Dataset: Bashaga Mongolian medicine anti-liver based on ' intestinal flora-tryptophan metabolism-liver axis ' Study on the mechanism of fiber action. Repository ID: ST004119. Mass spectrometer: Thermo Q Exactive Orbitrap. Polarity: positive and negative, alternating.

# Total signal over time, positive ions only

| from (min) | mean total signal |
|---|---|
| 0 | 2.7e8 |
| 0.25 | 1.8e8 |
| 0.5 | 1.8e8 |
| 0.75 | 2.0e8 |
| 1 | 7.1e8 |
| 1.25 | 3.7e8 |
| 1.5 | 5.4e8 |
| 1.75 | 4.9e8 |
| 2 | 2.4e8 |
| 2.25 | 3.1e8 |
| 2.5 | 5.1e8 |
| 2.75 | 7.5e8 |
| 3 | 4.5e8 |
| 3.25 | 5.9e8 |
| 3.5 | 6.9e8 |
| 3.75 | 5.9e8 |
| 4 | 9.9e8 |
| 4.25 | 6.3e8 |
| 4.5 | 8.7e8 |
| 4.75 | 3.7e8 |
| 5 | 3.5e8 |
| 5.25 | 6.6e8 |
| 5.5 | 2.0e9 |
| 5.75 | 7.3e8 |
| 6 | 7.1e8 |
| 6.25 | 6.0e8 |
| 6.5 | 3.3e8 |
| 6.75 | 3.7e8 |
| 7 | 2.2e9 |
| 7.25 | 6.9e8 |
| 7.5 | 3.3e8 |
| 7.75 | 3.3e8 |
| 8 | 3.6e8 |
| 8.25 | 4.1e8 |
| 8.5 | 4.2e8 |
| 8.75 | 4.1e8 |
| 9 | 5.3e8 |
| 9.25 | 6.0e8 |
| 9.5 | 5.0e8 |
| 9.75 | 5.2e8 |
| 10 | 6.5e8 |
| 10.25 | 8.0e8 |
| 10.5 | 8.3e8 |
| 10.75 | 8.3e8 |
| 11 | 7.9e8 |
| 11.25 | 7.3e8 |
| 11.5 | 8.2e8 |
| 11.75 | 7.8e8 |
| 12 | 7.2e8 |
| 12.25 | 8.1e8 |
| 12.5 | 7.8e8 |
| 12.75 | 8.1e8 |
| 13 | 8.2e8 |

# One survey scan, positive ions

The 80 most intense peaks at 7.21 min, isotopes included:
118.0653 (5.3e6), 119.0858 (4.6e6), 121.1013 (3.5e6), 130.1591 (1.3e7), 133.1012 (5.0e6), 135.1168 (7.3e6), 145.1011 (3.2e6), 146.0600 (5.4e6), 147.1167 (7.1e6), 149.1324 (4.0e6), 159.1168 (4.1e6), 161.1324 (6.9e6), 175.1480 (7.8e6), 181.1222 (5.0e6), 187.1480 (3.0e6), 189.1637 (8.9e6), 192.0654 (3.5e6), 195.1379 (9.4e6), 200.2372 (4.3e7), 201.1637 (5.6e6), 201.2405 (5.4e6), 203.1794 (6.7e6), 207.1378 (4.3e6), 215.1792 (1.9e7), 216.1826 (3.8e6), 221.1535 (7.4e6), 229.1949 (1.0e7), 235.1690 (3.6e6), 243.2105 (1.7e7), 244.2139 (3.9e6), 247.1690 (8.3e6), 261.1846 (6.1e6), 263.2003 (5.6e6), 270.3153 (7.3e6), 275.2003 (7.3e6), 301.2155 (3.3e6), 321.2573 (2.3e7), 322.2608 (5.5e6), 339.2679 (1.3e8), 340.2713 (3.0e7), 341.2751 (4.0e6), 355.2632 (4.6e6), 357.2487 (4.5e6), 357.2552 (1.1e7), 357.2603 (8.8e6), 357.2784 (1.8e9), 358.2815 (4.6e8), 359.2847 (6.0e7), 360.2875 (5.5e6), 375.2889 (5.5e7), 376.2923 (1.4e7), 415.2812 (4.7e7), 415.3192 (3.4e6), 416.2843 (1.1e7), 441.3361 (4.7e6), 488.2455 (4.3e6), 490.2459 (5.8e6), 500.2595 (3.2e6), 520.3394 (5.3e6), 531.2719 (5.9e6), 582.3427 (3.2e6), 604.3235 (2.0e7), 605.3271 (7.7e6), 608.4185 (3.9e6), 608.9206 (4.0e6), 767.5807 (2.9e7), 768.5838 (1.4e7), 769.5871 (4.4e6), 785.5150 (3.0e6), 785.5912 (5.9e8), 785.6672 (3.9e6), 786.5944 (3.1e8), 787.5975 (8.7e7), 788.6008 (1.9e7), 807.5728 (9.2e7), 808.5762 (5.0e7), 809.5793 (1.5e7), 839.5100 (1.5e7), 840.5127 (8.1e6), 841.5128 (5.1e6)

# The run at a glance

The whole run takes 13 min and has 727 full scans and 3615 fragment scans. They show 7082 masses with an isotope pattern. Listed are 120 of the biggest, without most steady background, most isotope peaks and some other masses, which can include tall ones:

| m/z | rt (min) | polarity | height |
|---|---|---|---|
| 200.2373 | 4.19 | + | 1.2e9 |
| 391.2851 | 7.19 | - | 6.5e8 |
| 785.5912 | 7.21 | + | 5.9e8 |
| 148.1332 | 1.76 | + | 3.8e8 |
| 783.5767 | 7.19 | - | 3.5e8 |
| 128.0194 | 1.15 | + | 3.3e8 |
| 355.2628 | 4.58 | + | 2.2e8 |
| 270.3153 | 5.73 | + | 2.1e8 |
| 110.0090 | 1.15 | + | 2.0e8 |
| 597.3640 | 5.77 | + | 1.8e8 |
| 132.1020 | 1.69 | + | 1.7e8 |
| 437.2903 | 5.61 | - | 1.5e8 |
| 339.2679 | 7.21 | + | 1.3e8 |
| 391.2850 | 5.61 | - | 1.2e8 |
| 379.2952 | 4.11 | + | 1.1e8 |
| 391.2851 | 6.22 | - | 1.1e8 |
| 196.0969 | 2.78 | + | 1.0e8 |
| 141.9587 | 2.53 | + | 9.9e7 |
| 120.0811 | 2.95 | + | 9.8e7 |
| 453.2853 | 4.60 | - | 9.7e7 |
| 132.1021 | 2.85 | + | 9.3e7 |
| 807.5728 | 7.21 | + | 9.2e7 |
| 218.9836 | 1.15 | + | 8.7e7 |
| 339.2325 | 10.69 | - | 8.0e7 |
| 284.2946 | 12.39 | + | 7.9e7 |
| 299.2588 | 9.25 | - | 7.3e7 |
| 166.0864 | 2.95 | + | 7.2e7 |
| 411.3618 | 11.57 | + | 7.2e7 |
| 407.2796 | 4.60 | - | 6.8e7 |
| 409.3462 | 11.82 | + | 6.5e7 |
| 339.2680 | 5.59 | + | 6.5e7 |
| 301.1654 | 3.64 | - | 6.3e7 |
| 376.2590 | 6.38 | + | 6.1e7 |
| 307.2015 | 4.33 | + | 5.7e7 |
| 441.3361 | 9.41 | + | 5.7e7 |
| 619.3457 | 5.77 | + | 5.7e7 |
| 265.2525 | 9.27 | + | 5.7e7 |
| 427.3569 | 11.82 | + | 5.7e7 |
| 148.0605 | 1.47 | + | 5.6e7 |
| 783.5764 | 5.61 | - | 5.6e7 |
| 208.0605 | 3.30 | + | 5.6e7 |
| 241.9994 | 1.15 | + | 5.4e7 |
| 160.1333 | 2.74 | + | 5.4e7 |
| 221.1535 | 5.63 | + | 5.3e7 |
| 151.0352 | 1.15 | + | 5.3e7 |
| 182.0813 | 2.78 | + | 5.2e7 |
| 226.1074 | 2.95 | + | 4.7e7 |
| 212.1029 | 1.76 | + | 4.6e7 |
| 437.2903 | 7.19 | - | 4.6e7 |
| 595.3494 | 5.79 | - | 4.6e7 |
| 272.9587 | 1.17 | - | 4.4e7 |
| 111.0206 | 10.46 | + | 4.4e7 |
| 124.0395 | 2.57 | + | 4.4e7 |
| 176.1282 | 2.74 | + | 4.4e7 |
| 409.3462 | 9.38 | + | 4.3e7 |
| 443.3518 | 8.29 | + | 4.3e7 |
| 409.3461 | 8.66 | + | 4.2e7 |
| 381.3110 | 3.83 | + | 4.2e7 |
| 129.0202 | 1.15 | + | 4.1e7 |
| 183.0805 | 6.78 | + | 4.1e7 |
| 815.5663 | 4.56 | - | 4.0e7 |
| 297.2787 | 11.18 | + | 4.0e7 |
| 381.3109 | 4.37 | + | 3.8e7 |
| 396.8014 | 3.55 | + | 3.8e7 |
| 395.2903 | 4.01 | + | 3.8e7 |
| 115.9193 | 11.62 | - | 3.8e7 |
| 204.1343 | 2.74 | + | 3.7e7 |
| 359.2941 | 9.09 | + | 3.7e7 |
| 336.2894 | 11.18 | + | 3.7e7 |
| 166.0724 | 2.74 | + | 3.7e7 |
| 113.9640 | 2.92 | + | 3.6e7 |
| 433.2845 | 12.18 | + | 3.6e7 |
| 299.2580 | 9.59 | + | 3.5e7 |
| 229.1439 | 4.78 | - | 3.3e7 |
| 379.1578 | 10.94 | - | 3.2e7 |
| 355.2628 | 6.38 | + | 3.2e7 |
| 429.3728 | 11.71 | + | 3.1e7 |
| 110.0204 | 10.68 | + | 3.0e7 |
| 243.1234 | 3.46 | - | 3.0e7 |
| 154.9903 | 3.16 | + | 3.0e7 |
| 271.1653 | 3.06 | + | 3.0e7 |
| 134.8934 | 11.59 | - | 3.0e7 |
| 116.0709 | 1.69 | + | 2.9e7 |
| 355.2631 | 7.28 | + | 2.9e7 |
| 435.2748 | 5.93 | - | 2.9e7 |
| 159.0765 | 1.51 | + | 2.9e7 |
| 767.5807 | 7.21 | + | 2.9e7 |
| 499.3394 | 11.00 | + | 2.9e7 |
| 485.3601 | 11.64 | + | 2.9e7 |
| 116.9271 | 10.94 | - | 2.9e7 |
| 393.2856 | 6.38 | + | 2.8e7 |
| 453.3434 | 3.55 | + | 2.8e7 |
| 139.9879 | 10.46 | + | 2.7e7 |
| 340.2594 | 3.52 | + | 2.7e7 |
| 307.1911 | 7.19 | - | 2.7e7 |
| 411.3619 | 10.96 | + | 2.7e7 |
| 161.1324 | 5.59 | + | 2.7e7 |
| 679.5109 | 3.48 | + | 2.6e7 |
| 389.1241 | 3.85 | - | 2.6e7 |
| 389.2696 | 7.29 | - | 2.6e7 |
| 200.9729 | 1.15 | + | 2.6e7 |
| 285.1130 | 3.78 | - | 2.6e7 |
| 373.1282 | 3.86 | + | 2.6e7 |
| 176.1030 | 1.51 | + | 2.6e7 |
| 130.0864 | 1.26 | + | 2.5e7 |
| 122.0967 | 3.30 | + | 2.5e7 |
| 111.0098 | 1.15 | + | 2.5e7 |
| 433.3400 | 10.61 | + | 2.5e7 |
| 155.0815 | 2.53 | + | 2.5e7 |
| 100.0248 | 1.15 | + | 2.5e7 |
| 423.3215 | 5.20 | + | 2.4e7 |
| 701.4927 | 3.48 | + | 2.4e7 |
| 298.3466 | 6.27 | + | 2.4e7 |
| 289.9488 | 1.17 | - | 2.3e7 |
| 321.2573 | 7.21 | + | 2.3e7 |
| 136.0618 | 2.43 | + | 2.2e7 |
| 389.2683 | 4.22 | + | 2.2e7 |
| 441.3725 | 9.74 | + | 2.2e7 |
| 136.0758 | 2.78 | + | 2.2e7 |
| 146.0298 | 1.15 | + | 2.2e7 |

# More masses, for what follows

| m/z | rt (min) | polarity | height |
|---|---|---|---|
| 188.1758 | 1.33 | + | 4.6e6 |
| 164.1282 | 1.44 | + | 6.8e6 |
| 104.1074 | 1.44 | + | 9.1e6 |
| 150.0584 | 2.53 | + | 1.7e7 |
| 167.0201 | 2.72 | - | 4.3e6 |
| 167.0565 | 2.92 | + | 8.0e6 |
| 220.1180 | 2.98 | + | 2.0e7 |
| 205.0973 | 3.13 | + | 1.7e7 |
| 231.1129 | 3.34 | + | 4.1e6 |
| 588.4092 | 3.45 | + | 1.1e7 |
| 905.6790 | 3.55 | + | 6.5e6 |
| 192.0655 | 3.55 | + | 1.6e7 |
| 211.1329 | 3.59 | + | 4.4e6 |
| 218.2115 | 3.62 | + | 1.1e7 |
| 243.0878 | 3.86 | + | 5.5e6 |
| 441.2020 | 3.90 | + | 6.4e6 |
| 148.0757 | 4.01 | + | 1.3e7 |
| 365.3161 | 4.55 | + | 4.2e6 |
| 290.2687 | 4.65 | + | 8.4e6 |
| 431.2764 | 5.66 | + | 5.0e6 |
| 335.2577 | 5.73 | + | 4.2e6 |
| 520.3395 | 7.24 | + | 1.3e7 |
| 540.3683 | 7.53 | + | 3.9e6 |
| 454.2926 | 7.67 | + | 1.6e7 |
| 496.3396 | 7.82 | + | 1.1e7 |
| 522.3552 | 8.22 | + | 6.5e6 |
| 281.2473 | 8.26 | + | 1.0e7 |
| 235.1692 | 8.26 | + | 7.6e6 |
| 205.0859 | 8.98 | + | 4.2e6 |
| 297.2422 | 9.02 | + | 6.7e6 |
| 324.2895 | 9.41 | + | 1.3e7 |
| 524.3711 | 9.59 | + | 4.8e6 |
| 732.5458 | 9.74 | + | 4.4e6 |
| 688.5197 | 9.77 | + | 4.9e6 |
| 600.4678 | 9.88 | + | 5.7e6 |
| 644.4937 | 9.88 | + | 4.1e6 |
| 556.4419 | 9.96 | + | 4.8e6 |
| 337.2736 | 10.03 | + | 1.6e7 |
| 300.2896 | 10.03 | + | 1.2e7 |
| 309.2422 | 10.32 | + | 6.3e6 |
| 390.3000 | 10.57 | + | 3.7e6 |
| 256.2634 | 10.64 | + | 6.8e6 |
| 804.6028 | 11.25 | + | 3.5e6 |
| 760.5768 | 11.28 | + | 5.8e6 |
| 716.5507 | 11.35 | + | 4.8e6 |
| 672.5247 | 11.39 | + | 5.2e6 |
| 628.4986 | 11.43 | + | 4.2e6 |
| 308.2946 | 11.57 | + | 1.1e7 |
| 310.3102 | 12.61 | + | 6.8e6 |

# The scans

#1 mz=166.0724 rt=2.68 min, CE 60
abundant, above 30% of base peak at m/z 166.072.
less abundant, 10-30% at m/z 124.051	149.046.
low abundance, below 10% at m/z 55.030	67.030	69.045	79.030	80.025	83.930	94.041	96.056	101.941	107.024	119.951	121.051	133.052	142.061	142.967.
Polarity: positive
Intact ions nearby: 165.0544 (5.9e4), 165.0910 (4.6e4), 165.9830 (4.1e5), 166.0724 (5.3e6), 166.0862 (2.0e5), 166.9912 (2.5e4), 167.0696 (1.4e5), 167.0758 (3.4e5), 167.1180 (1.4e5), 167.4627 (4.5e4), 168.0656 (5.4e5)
Putatively 7-MeG (C6H7N5O, [M+H]+): Cn1cnc2[nH]c(=N)nc(O)c21.
Peak assignments:
m/z 166.072 C6H8N5O+ (precursor)
m/z 149.046 C6H5N4O+ (NH3 lost)
m/z 124.051 C5H6N3O+ (CH2N2 lost)
m/z 121.051 C5H5N4+ (CH3NO lost)
m/z 107.024 C5H3N2O+ (CH5N3 lost)
m/z 96.056 C4H6N3+ (C2H2N2O lost)
m/z 94.041 C4H4N3+ (C2H4N2O lost)
m/z 79.030 C4H3N2+ (C2H5N3O lost)
m/z 69.045 C3H5N2+ (C3H3N3O lost)
m/z 67.030 C3H3N2+ (C3H5N3O lost)
m/z 55.030 C2H3N2+

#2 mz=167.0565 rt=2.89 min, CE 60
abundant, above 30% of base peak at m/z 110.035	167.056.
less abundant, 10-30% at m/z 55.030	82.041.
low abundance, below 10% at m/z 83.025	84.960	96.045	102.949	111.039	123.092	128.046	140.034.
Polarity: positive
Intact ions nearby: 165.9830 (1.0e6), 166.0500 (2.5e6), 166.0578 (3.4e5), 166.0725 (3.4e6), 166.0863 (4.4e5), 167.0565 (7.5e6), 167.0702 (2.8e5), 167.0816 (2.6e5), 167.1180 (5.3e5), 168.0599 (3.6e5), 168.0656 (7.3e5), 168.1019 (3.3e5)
Tentatively 1-Methylxanthine, Cn1c(=O)[nH]c2nc[nH]c2c1=O (C6H6N4O2, [M+H]+). Class: Imidazopyrimidines.
Peak assignments:
m/z 167.056 C6H7N4O2+ (precursor)
m/z 128.046 C4H6N3O2+ (C2HN lost)
m/z 110.035 C4H4N3O+ (C2H3NO lost)
m/z 82.041 C3H4N3+ (C3H3NO2 lost)
m/z 55.030 C2H3N2+
Possible structures for C6H6N4O2 [M+H]+ (probability):
1-Methylxanthine, Cn1c(=O)[nH]c2nc[nH]c2c1=O: 0.67
other: 0.33

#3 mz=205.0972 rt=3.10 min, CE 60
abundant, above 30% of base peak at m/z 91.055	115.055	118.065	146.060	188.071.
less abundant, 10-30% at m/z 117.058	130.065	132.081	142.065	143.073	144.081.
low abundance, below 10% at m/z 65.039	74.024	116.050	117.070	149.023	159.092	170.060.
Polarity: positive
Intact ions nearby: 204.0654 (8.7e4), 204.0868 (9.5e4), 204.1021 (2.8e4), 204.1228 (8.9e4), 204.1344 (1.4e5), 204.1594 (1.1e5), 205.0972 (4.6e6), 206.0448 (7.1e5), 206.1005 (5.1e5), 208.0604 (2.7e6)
C11H12N2O2, seen as [M+H]+. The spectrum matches Tryptophan, c1[nH]c2ccccc2c1CC(N)C(=O)O (MSI level 2).
Peak assignments:
m/z 188.071 C11H10NO2+ (NH3 lost)
m/z 170.060 C11H8NO+ (H2O + NH3 lost)
m/z 159.092 C10H11N2+ tryptophan immonium
m/z 146.060 C9H8NO+ (C2H5NO lost)
m/z 144.081 C10H10N+ (CH3NO2 lost)
m/z 143.073 C10H9N+•
m/z 142.065 C10H8N+ (CH5NO2 lost)
m/z 132.081 C9H10N+ from *Cc1c[nH]c2ccccc12
m/z 130.065 C9H8N+ indolylmethyl (quinolinium)
m/z 118.065 C8H8N+ from *c1c[nH]c2ccccc12
m/z 117.070 C9H9+ (C2H4N2O2 lost)
m/z 117.058 C8H7N+•
m/z 115.055 C9H7+ (C2H6N2O2 lost)
m/z 91.055 C7H7+

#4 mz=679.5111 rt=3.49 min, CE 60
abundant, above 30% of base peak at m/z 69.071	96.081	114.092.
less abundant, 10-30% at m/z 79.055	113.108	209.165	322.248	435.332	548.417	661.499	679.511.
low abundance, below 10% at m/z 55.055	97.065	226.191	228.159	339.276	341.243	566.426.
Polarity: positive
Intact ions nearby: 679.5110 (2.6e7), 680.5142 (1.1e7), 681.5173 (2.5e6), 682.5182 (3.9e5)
Likely O=C1CCCCCNC(=O)CCCCCNC(=O)CCCCCNC(=O)CCCCCNC(=O)CCCCCNC(=O)CCCCCN1 (C36H66N6O6, [M+H]+). Class: Lactams.
Peak assignments:
m/z 679.511 C36H67N6O6+ (precursor)
m/z 339.276 C18H35N4O2+
m/z 209.165 C10H19N5+•
m/z 114.092 C6H12NO+
m/z 113.108 C6H13N2+
m/z 97.065 C6H9O+
m/z 96.081 C6H10N+
m/z 79.055 C6H7+
m/z 69.071 C5H9+
m/z 55.055 C4H7+
Possible structures for C36H66N6O6 [M+H]+ (probability):
O=C1CCCCCNC(=O)CCCCCNC(=O)CCCCCNC(=O)CCCCCNC(=O)CCCCCNC(=O)CCCCCN1: 0.73
other: 0.27

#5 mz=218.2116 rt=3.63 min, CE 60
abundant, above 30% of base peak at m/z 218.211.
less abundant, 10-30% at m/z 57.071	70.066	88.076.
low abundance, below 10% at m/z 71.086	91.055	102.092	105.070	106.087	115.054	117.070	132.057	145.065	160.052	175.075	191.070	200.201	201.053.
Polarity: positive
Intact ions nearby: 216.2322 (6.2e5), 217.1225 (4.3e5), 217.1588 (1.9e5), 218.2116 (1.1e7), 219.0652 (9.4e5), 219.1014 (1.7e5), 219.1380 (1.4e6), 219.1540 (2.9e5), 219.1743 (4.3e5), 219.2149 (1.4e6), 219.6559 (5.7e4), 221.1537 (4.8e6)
Tentatively 2-[2-hydroxyethyl(octyl)amino]ethanol, CCCCCCCCN(CCO)CCO (C12H27NO2, [M+H]+). Class: Organonitrogen compounds.
Peak assignments:
m/z 218.211 C12H28NO2+ (precursor)
m/z 200.201 C12H26NO+ (H2O lost)
m/z 106.087 C4H12NO2+
m/z 102.092 C5H12NO+
m/z 88.076 C4H10NO+
m/z 71.086 C5H11+
m/z 70.066 C4H8N+
m/z 57.071 C4H9+
Possible structures (probability):
2-[2-hydroxyethyl(octyl)amino]ethanol, CCCCCCCCN(CCO)CCO as [M+H]+: 0.57
Dodecanoic acid, CCCCCCCCCCCC(=O)O as [M+NH4]+: 0.07
other: 0.36

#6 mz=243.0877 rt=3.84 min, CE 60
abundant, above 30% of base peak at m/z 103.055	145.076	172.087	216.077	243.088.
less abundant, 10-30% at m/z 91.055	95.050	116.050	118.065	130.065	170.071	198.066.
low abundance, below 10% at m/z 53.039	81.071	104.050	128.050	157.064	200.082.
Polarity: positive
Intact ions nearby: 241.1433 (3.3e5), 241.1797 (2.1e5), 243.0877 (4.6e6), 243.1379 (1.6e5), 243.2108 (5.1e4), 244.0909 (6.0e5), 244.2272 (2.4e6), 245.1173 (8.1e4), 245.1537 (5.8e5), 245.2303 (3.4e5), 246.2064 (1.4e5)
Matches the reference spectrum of lumichrome. Formula C12H10N4O2, ion [M+H]+, structure Cc1cc2nc3[nH]c(=O)[nH]c(=O)c3nc2cc1C. Belongs to Organoheterocyclic compounds / Pteridines and derivatives.
Peak assignments:
m/z 243.088 C12H11N4O2+ (precursor)
m/z 216.077 C11H10N3O2+ (HCN lost)
m/z 198.066 C11H8N3O+ (CH3NO lost)
m/z 172.087 C10H10N3+ (C2HNO2 lost)
m/z 170.071 C10H8N3+ (C2H3NO2 lost)
m/z 157.064 C9H7N3+•
m/z 145.076 C9H9N2+ (C3H2N2O2 lost)
m/z 130.065 C9H8N+
m/z 118.065 C8H8N+
m/z 116.050 C8H6N+
m/z 104.050 C7H6N+
m/z 103.055 C8H7+
m/z 95.050 C6H7O+
m/z 91.055 C7H7+

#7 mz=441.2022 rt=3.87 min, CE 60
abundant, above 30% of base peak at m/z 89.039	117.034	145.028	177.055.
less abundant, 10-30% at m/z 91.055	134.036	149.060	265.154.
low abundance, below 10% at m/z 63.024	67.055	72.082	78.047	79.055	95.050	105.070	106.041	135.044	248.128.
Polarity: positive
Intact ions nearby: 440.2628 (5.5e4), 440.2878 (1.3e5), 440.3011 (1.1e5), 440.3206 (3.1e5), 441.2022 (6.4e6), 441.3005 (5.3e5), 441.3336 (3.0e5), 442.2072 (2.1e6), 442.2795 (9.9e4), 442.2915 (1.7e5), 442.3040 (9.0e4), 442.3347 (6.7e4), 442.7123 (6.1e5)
Likely Diferuloyl putrescine, COc1cc(C=CC(=O)NCCCCNC(=O)C=Cc2ccc(O)c(OC)c2)ccc1O (C24H28N2O6, [M+H]+).
Peak assignments:
m/z 248.128 C14H18NO3+ from *CCCCNC(=O)C=Cc1ccc(O)c(OC)c1
m/z 177.055 C10H9O3+ feruloyl acylium
m/z 149.060 C9H9O2+ from *C=Cc1ccc(O)c(OC)c1
m/z 145.028 C9H5O2+
m/z 135.044 C8H7O2+
m/z 134.036 C8H6O2+•
m/z 117.034 C8H5O+
m/z 91.055 C7H7+ benzyl/tropylium
m/z 89.039 C7H5+
m/z 79.055 C6H7+
m/z 72.082 C4H10N+
m/z 67.055 C5H7+
m/z 63.024 C5H3+
Possible structures for C24H28N2O6 [M+H]+ (probability):
Diferuloyl putrescine, COc1cc(C=CC(=O)NCCCCNC(=O)C=Cc2ccc(O)c(OC)c2)ccc1O: 0.73
COc1ccc(C=CC(=O)NCCCCNC(=O)C=Cc2ccc(O)c(OC)c2)cc1O (in silico): 0.03
other: 0.24

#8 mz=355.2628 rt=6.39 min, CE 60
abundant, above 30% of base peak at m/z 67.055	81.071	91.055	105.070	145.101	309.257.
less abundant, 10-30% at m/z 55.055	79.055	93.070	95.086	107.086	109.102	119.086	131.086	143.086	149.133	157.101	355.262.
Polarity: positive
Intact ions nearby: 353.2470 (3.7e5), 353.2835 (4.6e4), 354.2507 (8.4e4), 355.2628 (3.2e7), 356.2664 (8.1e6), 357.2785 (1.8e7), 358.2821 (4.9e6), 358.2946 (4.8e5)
[M+H-2H2O]+ of C24H38O4; a weak lead is 12-Ketolithocholic acid, CC(CCC(=O)O)C1CCC2C3CCC4CC(O)CCC4(C)C3CC(=O)C12C or something close to it. Class: Steroids and steroid derivatives.
Peak assignments:
m/z 355.262 C24H35O2+ (precursor)
m/z 157.101 C12H13+
m/z 149.133 C11H17+
m/z 145.101 C11H13+
m/z 143.086 C11H11+
m/z 131.086 C10H11+
m/z 119.086 C9H11+
m/z 109.102 C8H13+
m/z 107.086 C8H11+
m/z 105.070 C8H9+
m/z 95.086 C7H11+
m/z 93.070 C7H9+
m/z 91.055 C7H7+
m/z 81.071 C6H9+
m/z 79.055 C6H7+
m/z 67.055 C5H7+
m/z 55.055 C4H7+
Possible structures for C24H38O4 [M+H-2H2O]+ (probability):
12-Ketolithocholic acid, CC(CCC(=O)O)C1CCC2C3CCC4CC(O)CCC4(C)C3CC(=O)C12C: 0.34
other: 0.66

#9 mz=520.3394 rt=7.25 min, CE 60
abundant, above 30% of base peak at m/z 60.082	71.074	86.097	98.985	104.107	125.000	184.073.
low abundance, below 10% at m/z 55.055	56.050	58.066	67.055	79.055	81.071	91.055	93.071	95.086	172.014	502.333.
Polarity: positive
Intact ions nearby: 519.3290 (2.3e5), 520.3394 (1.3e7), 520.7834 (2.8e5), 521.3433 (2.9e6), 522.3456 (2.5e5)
lysophosphatidylcholine; LPC 18:2; C26H50NO7P; [M+H]+. Double-bond position and branching are not determined.
Peak assignments:
m/z 502.333 C26H49NO6P+ (H2O lost)
m/z 184.073 C5H15NO4P+
m/z 125.000 C2H6O4P+
m/z 104.107 C5H14NO+
m/z 98.985 H4O4P+
m/z 86.097 C5H12N+
m/z 81.071 C6H9+
m/z 67.055 C5H7+
m/z 60.082 C3H10N+
m/z 58.066 C3H8N+
m/z 56.050 C3H6N+

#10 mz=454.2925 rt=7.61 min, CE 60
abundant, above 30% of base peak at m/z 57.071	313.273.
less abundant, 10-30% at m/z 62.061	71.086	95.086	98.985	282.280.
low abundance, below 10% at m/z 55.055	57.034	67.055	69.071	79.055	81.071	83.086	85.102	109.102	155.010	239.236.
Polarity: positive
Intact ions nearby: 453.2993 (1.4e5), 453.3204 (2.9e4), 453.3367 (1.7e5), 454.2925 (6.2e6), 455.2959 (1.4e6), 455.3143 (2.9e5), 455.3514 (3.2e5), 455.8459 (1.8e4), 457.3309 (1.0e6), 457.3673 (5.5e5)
LPE 16:0, C21H44NO7P, [M+H]+; lysophosphatidylethanolamine by its class-specific fragments.
Peak assignments:
m/z 282.280 C18H36NO+
m/z 98.985 H4O4P+
m/z 95.086 C7H11+
m/z 85.102 C6H13+
m/z 83.086 C6H11+
m/z 81.071 C6H9+
m/z 71.086 C5H11+
m/z 69.071 C5H9+
m/z 67.055 C5H7+
m/z 62.061 C2H8NO+
m/z 57.071 C4H9+
m/z 57.034 C3H5O+
m/z 55.055 C4H7+

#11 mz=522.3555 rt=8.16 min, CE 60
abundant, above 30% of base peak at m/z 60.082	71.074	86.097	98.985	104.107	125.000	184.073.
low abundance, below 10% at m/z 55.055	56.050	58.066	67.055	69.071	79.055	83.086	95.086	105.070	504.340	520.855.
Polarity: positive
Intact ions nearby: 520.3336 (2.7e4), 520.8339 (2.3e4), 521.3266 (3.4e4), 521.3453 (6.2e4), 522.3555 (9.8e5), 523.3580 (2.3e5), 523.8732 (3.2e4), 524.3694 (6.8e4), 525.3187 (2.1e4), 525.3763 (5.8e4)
Level 3: LPC 18:1 | C26H52NO7P | [M+H]+.
Peak assignments:
m/z 184.073 C5H15NO4P+
m/z 125.000 C2H6O4P+
m/z 104.107 C5H14NO+
m/z 98.985 H4O4P+
m/z 86.097 C5H12N+
m/z 60.082 C3H10N+
m/z 58.066 C3H8N+
m/z 56.050 C3H6N+
m/z 55.055 C4H7+

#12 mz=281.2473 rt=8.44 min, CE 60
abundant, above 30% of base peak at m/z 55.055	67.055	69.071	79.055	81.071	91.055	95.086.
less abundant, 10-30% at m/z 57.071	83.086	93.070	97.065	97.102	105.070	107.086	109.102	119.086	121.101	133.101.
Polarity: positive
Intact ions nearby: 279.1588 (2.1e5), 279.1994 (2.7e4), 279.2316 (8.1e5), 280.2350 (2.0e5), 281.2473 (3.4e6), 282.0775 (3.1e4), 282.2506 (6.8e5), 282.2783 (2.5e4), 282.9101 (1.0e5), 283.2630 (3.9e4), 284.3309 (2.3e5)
C18H32O2, seen as [M+H]+: FA 18:2. Could also be Chaulmoogric Acid. Belongs to fatty acid.
Peak assignments:
m/z 133.101 C10H13+
m/z 121.101 C9H13+
m/z 119.086 C9H11+
m/z 109.102 C8H13+
m/z 107.086 C8H11+
m/z 105.070 C8H9+
m/z 97.102 C7H13+
m/z 97.065 C6H9O+
m/z 95.086 C7H11+
m/z 93.070 C7H9+
m/z 91.055 C7H7+
m/z 83.086 C6H11+
m/z 81.071 C6H9+
m/z 79.055 C6H7+
m/z 69.071 C5H9+
m/z 67.055 C5H7+
m/z 57.071 C4H9+
m/z 55.055 C4H7+

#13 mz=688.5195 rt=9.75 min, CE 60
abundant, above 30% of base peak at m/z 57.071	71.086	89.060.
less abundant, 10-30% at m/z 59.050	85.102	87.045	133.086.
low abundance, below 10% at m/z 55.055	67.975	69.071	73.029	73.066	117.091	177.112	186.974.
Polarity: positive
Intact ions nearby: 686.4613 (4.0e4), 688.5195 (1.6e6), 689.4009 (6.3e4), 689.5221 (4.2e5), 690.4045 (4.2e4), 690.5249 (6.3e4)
[M+NH4]+ of C34H70O12; a weak lead is CCCCCCCCCCCCOCCOCCOCCOCCOCCOCCOCCOCCOCCOCCOCCO or something close to it. Class: Organooxygen compounds.
Peak assignments:
m/z 177.112 C8H17O4+
m/z 133.086 C6H13O3+
m/z 117.091 C6H13O2+
m/z 89.060 C4H9O2+
m/z 87.045 C4H7O2+
m/z 85.102 C6H13+
m/z 73.066 C4H9O+
m/z 73.029 C3H5O2+
m/z 71.086 C5H11+
m/z 69.071 C5H9+
m/z 59.050 C3H7O+
m/z 57.071 C4H9+
m/z 55.055 C4H7+

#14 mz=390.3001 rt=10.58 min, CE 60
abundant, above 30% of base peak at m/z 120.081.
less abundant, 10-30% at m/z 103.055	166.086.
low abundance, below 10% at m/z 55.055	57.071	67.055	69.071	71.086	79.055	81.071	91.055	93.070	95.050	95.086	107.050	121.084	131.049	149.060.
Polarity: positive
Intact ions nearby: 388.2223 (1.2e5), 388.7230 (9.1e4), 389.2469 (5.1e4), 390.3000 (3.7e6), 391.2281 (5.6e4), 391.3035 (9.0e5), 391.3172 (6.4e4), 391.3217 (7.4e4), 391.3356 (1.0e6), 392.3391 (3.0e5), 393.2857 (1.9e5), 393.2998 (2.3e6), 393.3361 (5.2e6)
C24H39NO3, seen as [M+H]+. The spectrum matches Phe-C15:0, c1(CC(NC(=O)CCCCCCCCCCCCCC)C(=O)O)ccccc1 (MSI level 2). Branching and double-bond position are not determined by this spectrum.
Peak assignments:
m/z 166.086 C9H12NO2+
m/z 149.060 C9H9O2+
m/z 131.049 C9H7O+
m/z 120.081 C8H10N+
m/z 107.050 C7H7O+
m/z 103.055 C8H7+
m/z 95.086 C7H11+
m/z 81.071 C6H9+
m/z 71.086 C5H11+
m/z 69.071 C5H9+
m/z 67.055 C5H7+
m/z 57.071 C4H9+

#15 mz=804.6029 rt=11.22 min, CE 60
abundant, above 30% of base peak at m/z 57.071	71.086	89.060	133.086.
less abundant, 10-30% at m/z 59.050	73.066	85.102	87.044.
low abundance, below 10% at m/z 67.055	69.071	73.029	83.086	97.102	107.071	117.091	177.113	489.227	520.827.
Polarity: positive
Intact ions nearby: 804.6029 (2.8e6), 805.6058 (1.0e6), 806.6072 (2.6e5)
[M+NH4]+ of C40H82O14; a weak lead is CCCCCCCCCCCCCCOCCOCCOCCOCCOCCOCCOCCOCCOCCOCCOCCOCCOCCO or something close to it. Class: Organooxygen compounds.
Peak assignments:
m/z 133.086 C6H13O3+
m/z 117.091 C6H13O2+
m/z 107.071 C4H11O3+
m/z 89.060 C4H9O2+
m/z 87.044 C4H7O2+
m/z 85.102 C6H13+
m/z 73.066 C4H9O+
m/z 73.029 C3H5O2+
m/z 71.086 C5H11+
m/z 69.071 C5H9+
m/z 59.050 C3H7O+
m/z 57.071 C4H9+

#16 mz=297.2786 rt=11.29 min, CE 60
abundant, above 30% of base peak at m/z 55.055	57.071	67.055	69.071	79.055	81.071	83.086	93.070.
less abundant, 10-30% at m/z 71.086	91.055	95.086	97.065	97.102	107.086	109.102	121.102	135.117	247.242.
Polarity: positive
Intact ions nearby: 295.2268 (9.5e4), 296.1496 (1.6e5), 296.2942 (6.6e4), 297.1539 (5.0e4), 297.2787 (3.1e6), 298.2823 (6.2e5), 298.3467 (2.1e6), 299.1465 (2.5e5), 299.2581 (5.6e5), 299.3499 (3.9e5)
A weak lead: FA 18:1 methyl ester, C19H36O2, [M+H]+.
Peak assignments:
m/z 135.117 C10H15+
m/z 121.102 C9H13+
m/z 109.102 C8H13+
m/z 107.086 C8H11+
m/z 97.102 C7H13+
m/z 97.065 C6H9O+
m/z 95.086 C7H11+
m/z 93.070 C7H9+
m/z 91.055 C7H7+
m/z 83.086 C6H11+
m/z 81.071 C6H9+
m/z 79.055 C6H7+
m/z 71.086 C5H11+
m/z 69.071 C5H9+
m/z 67.055 C5H7+
m/z 57.071 C4H9+
m/z 55.055 C4H7+

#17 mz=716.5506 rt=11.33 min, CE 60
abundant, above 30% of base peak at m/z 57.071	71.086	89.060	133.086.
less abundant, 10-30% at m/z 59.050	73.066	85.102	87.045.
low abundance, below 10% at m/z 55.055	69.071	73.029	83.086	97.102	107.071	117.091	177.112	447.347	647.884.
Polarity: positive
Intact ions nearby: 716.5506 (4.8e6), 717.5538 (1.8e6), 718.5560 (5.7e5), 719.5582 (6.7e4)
[M+NH4]+ of C36H74O12; a weak lead is CCCCCCCCCCCCCCOCCOCCOCCOCCOCCOCCOCCOCCOCCOCCOCCO or something close to it. Class: Organooxygen compounds.
Peak assignments:
m/z 177.112 C8H17O4+
m/z 133.086 C6H13O3+
m/z 89.060 C4H9O2+
m/z 87.045 C4H7O2+
m/z 85.102 C6H13+
m/z 73.066 C4H9O+
m/z 71.086 C5H11+
m/z 69.071 C5H9+
m/z 59.050 C3H7O+
m/z 57.071 C4H9+
m/z 55.055 C4H7+

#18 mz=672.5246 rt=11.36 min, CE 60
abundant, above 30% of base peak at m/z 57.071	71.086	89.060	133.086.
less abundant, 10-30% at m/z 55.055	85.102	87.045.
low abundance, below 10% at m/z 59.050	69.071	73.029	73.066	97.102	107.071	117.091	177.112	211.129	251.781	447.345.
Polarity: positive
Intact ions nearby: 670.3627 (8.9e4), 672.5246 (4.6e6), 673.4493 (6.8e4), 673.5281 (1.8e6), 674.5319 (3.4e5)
[M+NH4]+ of C34H70O11; a weak lead is CCCCCCCCCCCCCCOCCOCCOCCOCCOCCOCCOCCOCCOCCOCCO or something close to it. Class: Organooxygen compounds.
Peak assignments:
m/z 177.112 C8H17O4+
m/z 133.086 C6H13O3+
m/z 89.060 C4H9O2+
m/z 87.045 C4H7O2+
m/z 85.102 C6H13+
m/z 73.066 C4H9O+
m/z 71.086 C5H11+
m/z 69.071 C5H9+
m/z 57.071 C4H9+
m/z 55.055 C4H7+

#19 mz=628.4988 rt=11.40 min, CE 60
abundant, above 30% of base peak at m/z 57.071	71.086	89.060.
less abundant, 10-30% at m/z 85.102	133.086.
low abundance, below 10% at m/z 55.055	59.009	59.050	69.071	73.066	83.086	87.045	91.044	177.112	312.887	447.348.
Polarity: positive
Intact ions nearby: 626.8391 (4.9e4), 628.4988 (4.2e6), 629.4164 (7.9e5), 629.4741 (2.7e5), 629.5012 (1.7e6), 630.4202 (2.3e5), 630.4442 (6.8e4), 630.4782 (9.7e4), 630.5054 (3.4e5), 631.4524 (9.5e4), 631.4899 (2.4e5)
[M+NH4]+ of C32H66O10; a weak lead is CCCCCCCCCCCCCCOCCOCCOCCOCCOCCOCCOCCOCCOCCO or something close to it.
Peak assignments:
m/z 133.086 C6H13O3+
m/z 89.060 C4H9O2+
m/z 87.045 C4H7O2+
m/z 85.102 C6H13+
m/z 73.066 C4H9O+
m/z 71.086 C5H11+
m/z 57.071 C4H9+

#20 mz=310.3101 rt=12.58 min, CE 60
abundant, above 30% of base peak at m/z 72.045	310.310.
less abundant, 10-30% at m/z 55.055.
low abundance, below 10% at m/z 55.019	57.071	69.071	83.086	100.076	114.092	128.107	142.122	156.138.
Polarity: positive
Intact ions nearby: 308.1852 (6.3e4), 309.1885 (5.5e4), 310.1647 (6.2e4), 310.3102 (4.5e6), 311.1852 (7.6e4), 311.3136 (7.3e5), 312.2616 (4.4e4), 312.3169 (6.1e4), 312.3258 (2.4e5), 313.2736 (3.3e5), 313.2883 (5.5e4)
Likely the lipid FA 18:1 amide of dimethylamine (C20H39NO, [M+H]+).
Peak assignments:
m/z 310.310 C20H40NO+ (precursor)
m/z 114.092 C6H12NO+
m/z 100.076 C5H10NO+
m/z 72.045 C3H6NO+
m/z 69.071 C5H9+
m/z 57.071 C4H9+
m/z 55.055 C4H7+

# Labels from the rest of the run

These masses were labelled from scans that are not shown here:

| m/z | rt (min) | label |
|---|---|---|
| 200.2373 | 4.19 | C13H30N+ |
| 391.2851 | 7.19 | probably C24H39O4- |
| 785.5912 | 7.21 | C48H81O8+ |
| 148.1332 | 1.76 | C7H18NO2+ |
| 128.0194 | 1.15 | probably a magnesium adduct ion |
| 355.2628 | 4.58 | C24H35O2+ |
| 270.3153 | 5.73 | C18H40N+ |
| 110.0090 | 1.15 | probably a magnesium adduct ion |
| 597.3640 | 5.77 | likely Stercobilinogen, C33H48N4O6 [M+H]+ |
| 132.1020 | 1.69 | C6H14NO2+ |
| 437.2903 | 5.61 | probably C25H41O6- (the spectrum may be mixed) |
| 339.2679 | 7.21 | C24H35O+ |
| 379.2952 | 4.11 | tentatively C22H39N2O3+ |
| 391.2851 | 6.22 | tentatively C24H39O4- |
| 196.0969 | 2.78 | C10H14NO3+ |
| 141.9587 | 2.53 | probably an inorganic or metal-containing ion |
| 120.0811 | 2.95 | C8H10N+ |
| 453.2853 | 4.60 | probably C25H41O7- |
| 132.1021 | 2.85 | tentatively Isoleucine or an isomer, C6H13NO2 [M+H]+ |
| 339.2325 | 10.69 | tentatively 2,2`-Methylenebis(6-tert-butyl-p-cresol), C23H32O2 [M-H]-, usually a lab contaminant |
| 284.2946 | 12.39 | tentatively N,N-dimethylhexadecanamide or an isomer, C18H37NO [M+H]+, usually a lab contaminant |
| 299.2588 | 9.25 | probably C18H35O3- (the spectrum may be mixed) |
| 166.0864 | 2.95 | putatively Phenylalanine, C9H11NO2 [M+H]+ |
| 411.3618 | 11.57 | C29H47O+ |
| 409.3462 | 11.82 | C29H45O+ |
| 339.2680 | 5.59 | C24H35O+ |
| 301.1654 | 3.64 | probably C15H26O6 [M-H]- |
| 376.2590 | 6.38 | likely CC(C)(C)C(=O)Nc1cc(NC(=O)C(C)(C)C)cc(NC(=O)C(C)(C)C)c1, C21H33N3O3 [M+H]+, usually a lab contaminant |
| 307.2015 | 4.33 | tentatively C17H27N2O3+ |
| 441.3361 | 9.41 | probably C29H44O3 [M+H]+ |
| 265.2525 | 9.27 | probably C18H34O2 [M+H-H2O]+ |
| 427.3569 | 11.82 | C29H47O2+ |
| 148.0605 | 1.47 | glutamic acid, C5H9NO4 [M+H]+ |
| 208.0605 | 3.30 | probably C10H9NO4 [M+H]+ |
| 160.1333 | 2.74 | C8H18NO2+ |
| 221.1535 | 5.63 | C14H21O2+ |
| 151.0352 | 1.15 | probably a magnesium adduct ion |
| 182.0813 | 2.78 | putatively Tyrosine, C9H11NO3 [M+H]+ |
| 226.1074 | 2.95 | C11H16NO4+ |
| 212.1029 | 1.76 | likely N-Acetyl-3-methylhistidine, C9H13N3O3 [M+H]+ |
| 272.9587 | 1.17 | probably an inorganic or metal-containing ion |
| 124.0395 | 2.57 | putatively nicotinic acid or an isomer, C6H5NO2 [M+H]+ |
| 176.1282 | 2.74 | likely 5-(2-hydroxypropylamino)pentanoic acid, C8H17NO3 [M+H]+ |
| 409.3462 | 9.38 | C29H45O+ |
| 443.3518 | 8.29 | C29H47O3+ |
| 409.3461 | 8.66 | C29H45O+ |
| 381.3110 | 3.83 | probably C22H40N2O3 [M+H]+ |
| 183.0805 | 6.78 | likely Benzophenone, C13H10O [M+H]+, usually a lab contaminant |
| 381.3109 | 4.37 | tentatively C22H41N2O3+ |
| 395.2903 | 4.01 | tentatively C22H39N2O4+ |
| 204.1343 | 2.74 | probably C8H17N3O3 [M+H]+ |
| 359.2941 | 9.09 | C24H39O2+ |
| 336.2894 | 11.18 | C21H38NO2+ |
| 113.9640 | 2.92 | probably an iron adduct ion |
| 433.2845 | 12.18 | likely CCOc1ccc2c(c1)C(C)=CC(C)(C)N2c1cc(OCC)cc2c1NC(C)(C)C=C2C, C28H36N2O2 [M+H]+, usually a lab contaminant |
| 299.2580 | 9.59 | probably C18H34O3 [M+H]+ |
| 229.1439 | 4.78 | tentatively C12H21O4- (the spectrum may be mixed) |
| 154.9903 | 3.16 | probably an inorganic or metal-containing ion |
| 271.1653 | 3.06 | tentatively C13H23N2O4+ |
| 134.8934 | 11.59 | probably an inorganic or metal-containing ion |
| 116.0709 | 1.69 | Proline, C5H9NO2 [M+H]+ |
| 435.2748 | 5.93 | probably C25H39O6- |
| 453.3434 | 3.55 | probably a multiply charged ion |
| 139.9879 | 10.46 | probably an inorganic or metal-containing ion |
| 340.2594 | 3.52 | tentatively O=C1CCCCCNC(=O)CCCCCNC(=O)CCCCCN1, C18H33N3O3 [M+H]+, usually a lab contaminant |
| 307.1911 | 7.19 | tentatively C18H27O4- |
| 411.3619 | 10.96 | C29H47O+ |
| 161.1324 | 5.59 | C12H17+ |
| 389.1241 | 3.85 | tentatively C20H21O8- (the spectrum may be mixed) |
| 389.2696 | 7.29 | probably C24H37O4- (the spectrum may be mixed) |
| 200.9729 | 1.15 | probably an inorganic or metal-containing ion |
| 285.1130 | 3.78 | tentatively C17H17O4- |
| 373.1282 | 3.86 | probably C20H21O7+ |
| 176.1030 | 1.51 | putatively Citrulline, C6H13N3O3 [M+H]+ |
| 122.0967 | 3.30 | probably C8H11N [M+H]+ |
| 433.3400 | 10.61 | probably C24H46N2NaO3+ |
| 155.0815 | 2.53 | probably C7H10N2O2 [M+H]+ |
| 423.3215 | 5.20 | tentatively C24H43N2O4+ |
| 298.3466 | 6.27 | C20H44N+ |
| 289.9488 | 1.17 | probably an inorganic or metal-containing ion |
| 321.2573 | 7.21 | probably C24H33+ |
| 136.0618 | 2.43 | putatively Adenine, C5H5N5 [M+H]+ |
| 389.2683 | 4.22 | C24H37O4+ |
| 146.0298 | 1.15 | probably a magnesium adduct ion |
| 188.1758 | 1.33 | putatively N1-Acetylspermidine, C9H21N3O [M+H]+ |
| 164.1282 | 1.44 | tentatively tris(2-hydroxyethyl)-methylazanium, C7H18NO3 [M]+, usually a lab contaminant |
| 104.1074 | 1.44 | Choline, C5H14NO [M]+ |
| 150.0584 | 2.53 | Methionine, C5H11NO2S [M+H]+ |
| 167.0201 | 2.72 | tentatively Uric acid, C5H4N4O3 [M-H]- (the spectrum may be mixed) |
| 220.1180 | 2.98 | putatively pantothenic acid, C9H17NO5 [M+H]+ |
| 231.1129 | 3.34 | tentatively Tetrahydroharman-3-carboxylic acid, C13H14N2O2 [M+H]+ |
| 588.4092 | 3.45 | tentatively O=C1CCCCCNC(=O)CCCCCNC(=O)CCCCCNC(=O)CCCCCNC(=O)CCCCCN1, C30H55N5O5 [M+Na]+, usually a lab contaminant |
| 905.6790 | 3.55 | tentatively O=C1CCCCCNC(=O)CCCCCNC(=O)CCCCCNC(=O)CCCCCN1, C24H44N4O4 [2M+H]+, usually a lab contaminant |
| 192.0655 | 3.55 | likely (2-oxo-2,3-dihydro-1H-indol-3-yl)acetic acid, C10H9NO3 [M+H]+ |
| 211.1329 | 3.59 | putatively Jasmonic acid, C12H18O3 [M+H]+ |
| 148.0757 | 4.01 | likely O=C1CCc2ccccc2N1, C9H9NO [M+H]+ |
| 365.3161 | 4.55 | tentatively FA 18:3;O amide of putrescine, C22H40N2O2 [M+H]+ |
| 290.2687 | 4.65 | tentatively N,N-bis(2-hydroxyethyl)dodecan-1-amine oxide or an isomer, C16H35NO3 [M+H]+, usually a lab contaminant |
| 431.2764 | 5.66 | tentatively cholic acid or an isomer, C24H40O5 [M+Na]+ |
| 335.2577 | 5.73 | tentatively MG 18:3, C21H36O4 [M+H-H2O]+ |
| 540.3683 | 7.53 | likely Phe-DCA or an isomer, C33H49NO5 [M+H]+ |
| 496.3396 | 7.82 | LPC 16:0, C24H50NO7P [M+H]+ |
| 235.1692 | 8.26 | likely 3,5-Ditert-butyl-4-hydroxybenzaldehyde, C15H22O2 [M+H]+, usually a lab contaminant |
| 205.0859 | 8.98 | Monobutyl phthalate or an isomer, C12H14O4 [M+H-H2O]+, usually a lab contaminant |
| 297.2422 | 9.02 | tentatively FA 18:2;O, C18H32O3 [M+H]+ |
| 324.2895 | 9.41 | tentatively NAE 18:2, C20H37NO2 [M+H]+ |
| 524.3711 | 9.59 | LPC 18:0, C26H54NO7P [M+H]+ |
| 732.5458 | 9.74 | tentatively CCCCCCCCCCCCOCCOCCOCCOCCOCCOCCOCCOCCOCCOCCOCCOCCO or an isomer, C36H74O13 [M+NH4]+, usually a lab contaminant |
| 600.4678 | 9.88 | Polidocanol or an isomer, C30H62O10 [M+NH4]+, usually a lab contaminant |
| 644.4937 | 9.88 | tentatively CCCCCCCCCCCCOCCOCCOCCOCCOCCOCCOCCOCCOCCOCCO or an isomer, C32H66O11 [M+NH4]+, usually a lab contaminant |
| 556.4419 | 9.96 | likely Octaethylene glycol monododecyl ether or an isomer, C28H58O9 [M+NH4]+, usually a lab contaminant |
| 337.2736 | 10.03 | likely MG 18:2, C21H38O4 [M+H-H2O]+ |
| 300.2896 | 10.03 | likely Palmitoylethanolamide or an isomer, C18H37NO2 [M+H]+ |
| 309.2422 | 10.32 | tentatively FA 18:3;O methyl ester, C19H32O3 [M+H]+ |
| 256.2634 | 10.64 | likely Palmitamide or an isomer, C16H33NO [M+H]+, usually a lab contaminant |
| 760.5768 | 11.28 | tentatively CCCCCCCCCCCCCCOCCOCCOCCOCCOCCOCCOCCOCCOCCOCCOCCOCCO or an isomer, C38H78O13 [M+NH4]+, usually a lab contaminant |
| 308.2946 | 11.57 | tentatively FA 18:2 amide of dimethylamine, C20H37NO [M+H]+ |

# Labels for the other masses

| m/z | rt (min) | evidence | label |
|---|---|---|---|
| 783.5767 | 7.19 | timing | probably [2M-H]- of the molecule that gives 391.2851 (C24H40O4) |
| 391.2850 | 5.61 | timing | probably [M-H]- of the molecule that gives 437.2903 (C24H40O4) |
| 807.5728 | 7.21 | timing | probably [M+Na]+ of the molecule that gives 785.5912 (C48H80O8) |
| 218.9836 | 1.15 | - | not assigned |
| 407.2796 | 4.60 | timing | probably [M-H]- of the molecule that gives 453.2853 (C24H40O5) |
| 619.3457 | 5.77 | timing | probably [M+Na]+ of the molecule that gives 597.3640 (likely Stercobilinogen) |
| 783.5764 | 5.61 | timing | probably [2M-H]- of the molecule that gives 437.2903 (C24H40O4) |
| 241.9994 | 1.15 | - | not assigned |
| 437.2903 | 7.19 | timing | probably [M+HCOO]- of the molecule that gives 391.2851 (C24H40O4) |
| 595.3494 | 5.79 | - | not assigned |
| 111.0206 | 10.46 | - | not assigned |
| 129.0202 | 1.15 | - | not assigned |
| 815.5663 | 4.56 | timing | probably [2M-H]- of the molecule that gives 453.2853 (C24H40O5) |
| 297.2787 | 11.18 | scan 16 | tentatively FA 18:1 methyl ester, C19H36O2 [M+H]+ |
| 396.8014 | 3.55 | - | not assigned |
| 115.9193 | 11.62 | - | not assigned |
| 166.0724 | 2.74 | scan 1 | putatively 7-MeG, C6H7N5O [M+H]+ |
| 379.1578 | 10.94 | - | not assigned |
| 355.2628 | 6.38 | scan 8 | tentatively 12-Ketolithocholic acid or an isomer, C24H38O4 [M+H-2H2O]+ |
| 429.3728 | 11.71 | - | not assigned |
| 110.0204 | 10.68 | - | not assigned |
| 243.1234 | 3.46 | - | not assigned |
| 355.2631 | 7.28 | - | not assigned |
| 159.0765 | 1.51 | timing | probably [M+H-NH3]+ of the molecule that gives 176.1030 (putatively Citrulline) |
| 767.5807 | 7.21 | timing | probably [M+H-H2O]+ of the molecule that gives 785.5912 (C48H80O8) |
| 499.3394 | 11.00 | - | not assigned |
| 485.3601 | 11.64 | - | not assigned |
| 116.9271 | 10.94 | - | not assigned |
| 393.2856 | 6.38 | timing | probably [M+NH4]+ of the molecule that gives 376.2590 (C21H33N3O3), usually a lab contaminant |
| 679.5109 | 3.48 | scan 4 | likely O=C1CCCCCNC(=O)CCCCCNC(=O)CCCCCNC(=O)CCCCCNC(=O)CCCCCNC(=O)CCCCCN1, C36H66N6O6 [M+H]+, usually a lab contaminant |
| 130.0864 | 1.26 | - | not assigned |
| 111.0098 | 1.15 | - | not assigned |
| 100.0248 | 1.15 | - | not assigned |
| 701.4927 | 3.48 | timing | probably [M+Na]+ of the molecule that gives 679.5109 (C36H66N6O6), usually a lab contaminant |
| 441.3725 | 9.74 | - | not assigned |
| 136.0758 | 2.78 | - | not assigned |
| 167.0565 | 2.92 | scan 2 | tentatively 1-Methylxanthine, C6H6N4O2 [M+H]+ |
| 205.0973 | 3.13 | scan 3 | putatively Tryptophan, C11H12N2O2 [M+H]+ |
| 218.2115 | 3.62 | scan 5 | tentatively 2-[2-hydroxyethyl(octyl)amino]ethanol, C12H27NO2 [M+H]+, usually a lab contaminant |
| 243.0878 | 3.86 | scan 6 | putatively lumichrome, C12H10N4O2 [M+H]+ |
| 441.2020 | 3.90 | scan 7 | likely Diferuloyl putrescine, C24H28N2O6 [M+H]+ |
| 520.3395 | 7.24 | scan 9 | LPC 18:2, C26H50NO7P [M+H]+ |
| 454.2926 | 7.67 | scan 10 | LPE 16:0, C21H44NO7P [M+H]+ |
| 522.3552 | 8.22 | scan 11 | LPC 18:1, C26H52NO7P [M+H]+ |
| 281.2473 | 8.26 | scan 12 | putatively FA 18:2 or an isomer, C18H32O2 [M+H]+ |
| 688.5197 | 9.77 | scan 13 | tentatively CCCCCCCCCCCCOCCOCCOCCOCCOCCOCCOCCOCCOCCOCCOCCO or an isomer, C34H70O12 [M+NH4]+, usually a lab contaminant |
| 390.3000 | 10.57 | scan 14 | putatively Phe-C15:0 or an isomer, C24H39NO3 [M+H]+ |
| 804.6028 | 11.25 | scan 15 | tentatively CCCCCCCCCCCCCCOCCOCCOCCOCCOCCOCCOCCOCCOCCOCCOCCOCCOCCO or an isomer, C40H82O14 [M+NH4]+, usually a lab contaminant |
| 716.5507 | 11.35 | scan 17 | tentatively CCCCCCCCCCCCCCOCCOCCOCCOCCOCCOCCOCCOCCOCCOCCOCCO or an isomer, C36H74O12 [M+NH4]+, usually a lab contaminant |
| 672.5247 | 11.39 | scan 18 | tentatively CCCCCCCCCCCCCCOCCOCCOCCOCCOCCOCCOCCOCCOCCOCCO or an isomer, C34H70O11 [M+NH4]+, usually a lab contaminant |
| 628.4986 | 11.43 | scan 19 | tentatively CCCCCCCCCCCCCCOCCOCCOCCOCCOCCOCCOCCOCCOCCO or an isomer, C32H66O10 [M+NH4]+, usually a lab contaminant |
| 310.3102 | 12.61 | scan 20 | likely FA 18:1 amide of dimethylamine, C20H39NO [M+H]+, usually a lab contaminant |

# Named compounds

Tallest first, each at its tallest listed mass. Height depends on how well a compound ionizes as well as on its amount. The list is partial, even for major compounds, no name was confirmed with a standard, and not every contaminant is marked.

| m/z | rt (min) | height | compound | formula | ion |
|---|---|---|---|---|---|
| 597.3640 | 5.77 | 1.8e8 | likely Stercobilinogen | C33H48N4O6 | [M+H]+ |
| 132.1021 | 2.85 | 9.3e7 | tentatively Isoleucine or an isomer | C6H13NO2 | [M+H]+ |
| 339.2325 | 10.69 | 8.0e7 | tentatively 2,2`-Methylenebis(6-tert-butyl-p-cresol), usually a lab contaminant | C23H32O2 | [M-H]- |
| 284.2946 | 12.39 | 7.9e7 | tentatively N,N-dimethylhexadecanamide or an isomer, usually a lab contaminant | C18H37NO | [M+H]+ |
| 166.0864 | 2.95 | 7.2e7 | putatively Phenylalanine | C9H11NO2 | [M+H]+ |
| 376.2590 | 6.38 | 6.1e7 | likely CC(C)(C)C(=O)Nc1cc(NC(=O)C(C)(C)C)cc(NC(=O)C(C)(C)C)c1, usually a lab contaminant | C21H33N3O3 | [M+H]+ |
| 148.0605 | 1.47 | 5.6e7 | glutamic acid | C5H9NO4 | [M+H]+ |
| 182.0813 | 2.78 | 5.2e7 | putatively Tyrosine | C9H11NO3 | [M+H]+ |
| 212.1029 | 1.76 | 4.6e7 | likely N-Acetyl-3-methylhistidine | C9H13N3O3 | [M+H]+ |
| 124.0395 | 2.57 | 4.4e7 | putatively nicotinic acid or an isomer | C6H5NO2 | [M+H]+ |
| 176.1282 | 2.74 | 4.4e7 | likely 5-(2-hydroxypropylamino)pentanoic acid | C8H17NO3 | [M+H]+ |
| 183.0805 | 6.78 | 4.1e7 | likely Benzophenone, usually a lab contaminant | C13H10O | [M+H]+ |
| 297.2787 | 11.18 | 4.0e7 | tentatively FA 18:1 methyl ester | C19H36O2 | [M+H]+ |
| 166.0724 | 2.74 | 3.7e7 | putatively 7-MeG | C6H7N5O | [M+H]+ |
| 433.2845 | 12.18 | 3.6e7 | likely CCOc1ccc2c(c1)C(C)=CC(C)(C)N2c1cc(OCC)cc2c1NC(C)(C)C=C2C, usually a lab contaminant | C28H36N2O2 | [M+H]+ |
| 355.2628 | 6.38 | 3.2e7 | tentatively 12-Ketolithocholic acid or an isomer | C24H38O4 | [M+H-2H2O]+ |
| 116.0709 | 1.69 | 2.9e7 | Proline | C5H9NO2 | [M+H]+ |
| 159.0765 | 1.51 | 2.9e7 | putatively Citrulline | C6H13N3O3 | probably [M+H-NH3]+ |
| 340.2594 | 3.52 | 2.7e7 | tentatively O=C1CCCCCNC(=O)CCCCCNC(=O)CCCCCN1, usually a lab contaminant | C18H33N3O3 | [M+H]+ |
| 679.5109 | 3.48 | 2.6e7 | likely O=C1CCCCCNC(=O)CCCCCNC(=O)CCCCCNC(=O)CCCCCNC(=O)CCCCCNC(=O)CCCCCN1, usually a lab contaminant | C36H66N6O6 | [M+H]+ |
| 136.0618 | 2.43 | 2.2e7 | putatively Adenine | C5H5N5 | [M+H]+ |
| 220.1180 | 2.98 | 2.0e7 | putatively pantothenic acid | C9H17NO5 | [M+H]+ |
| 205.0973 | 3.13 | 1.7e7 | putatively Tryptophan | C11H12N2O2 | [M+H]+ |
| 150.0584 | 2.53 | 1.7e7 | Methionine | C5H11NO2S | [M+H]+ |
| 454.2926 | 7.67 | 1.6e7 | LPE 16:0 | C21H44NO7P | [M+H]+ |
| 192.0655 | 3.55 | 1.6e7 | likely (2-oxo-2,3-dihydro-1H-indol-3-yl)acetic acid | C10H9NO3 | [M+H]+ |
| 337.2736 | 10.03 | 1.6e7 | likely MG 18:2 | C21H38O4 | [M+H-H2O]+ |
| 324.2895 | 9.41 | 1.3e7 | tentatively NAE 18:2 | C20H37NO2 | [M+H]+ |
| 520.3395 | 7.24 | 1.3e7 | LPC 18:2 | C26H50NO7P | [M+H]+ |
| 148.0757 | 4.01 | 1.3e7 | likely O=C1CCc2ccccc2N1 | C9H9NO | [M+H]+ |
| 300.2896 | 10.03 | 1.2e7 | likely Palmitoylethanolamide or an isomer | C18H37NO2 | [M+H]+ |
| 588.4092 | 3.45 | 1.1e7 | tentatively O=C1CCCCCNC(=O)CCCCCNC(=O)CCCCCNC(=O)CCCCCNC(=O)CCCCCN1, usually a lab contaminant | C30H55N5O5 | [M+Na]+ |
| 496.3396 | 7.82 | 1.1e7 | LPC 16:0 | C24H50NO7P | [M+H]+ |
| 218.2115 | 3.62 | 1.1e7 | tentatively 2-[2-hydroxyethyl(octyl)amino]ethanol, usually a lab contaminant | C12H27NO2 | [M+H]+ |
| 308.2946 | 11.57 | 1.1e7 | tentatively FA 18:2 amide of dimethylamine | C20H37NO | [M+H]+ |
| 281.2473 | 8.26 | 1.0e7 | putatively FA 18:2 or an isomer | C18H32O2 | [M+H]+ |
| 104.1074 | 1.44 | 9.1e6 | Choline | C5H14NO | [M]+ |
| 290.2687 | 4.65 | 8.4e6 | tentatively N,N-bis(2-hydroxyethyl)dodecan-1-amine oxide or an isomer, usually a lab contaminant | C16H35NO3 | [M+H]+ |
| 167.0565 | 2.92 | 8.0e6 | tentatively 1-Methylxanthine | C6H6N4O2 | [M+H]+ |
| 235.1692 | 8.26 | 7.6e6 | likely 3,5-Ditert-butyl-4-hydroxybenzaldehyde, usually a lab contaminant | C15H22O2 | [M+H]+ |
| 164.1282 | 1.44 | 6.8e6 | tentatively tris(2-hydroxyethyl)-methylazanium, usually a lab contaminant | C7H18NO3 | [M]+ |
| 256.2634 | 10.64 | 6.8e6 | likely Palmitamide or an isomer, usually a lab contaminant | C16H33NO | [M+H]+ |
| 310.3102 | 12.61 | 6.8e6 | likely FA 18:1 amide of dimethylamine, usually a lab contaminant | C20H39NO | [M+H]+ |
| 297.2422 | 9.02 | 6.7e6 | tentatively FA 18:2;O | C18H32O3 | [M+H]+ |
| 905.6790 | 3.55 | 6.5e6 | tentatively O=C1CCCCCNC(=O)CCCCCNC(=O)CCCCCNC(=O)CCCCCN1, usually a lab contaminant | C24H44N4O4 | [2M+H]+ |
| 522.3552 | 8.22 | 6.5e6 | LPC 18:1 | C26H52NO7P | [M+H]+ |
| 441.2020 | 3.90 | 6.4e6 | likely Diferuloyl putrescine | C24H28N2O6 | [M+H]+ |
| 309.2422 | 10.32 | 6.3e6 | tentatively FA 18:3;O methyl ester | C19H32O3 | [M+H]+ |
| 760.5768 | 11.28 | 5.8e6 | tentatively CCCCCCCCCCCCCCOCCOCCOCCOCCOCCOCCOCCOCCOCCOCCOCCOCCO or an isomer, usually a lab contaminant | C38H78O13 | [M+NH4]+ |
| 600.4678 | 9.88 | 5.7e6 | Polidocanol or an isomer, usually a lab contaminant | C30H62O10 | [M+NH4]+ |
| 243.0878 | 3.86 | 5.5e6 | putatively lumichrome | C12H10N4O2 | [M+H]+ |
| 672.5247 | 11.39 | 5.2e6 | tentatively CCCCCCCCCCCCCCOCCOCCOCCOCCOCCOCCOCCOCCOCCOCCO or an isomer, usually a lab contaminant | C34H70O11 | [M+NH4]+ |
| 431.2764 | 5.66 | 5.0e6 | tentatively cholic acid or an isomer | C24H40O5 | [M+Na]+ |
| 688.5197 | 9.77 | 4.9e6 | tentatively CCCCCCCCCCCCOCCOCCOCCOCCOCCOCCOCCOCCOCCOCCOCCO or an isomer, usually a lab contaminant | C34H70O12 | [M+NH4]+ |
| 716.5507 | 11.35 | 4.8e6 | tentatively CCCCCCCCCCCCCCOCCOCCOCCOCCOCCOCCOCCOCCOCCOCCOCCO or an isomer, usually a lab contaminant | C36H74O12 | [M+NH4]+ |
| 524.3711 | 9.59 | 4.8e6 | LPC 18:0 | C26H54NO7P | [M+H]+ |
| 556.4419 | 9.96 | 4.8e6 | likely Octaethylene glycol monododecyl ether or an isomer, usually a lab contaminant | C28H58O9 | [M+NH4]+ |
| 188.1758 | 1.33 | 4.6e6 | putatively N1-Acetylspermidine | C9H21N3O | [M+H]+ |
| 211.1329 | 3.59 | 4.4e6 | putatively Jasmonic acid | C12H18O3 | [M+H]+ |
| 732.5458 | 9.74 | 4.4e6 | tentatively CCCCCCCCCCCCOCCOCCOCCOCCOCCOCCOCCOCCOCCOCCOCCOCCO or an isomer, usually a lab contaminant | C36H74O13 | [M+NH4]+ |
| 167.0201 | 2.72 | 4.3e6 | tentatively Uric acid (the spectrum may be mixed) | C5H4N4O3 | [M-H]- |
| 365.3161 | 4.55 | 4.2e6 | tentatively FA 18:3;O amide of putrescine | C22H40N2O2 | [M+H]+ |
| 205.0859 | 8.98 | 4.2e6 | Monobutyl phthalate or an isomer, usually a lab contaminant | C12H14O4 | [M+H-H2O]+ |
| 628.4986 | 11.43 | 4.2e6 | tentatively CCCCCCCCCCCCCCOCCOCCOCCOCCOCCOCCOCCOCCOCCO or an isomer, usually a lab contaminant | C32H66O10 | [M+NH4]+ |
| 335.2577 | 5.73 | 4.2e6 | tentatively MG 18:3 | C21H36O4 | [M+H-H2O]+ |
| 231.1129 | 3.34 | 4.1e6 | tentatively Tetrahydroharman-3-carboxylic acid | C13H14N2O2 | [M+H]+ |
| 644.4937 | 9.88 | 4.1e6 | tentatively CCCCCCCCCCCCOCCOCCOCCOCCOCCOCCOCCOCCOCCOCCO or an isomer, usually a lab contaminant | C32H66O11 | [M+NH4]+ |
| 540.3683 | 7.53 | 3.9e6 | likely Phe-DCA or an isomer | C33H49NO5 | [M+H]+ |
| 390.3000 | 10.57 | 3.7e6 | putatively Phe-C15:0 or an isomer | C24H39NO3 | [M+H]+ |
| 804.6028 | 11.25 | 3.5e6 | tentatively CCCCCCCCCCCCCCOCCOCCOCCOCCOCCOCCOCCOCCOCCOCCOCCOCCOCCO or an isomer, usually a lab contaminant | C40H82O14 | [M+NH4]+ |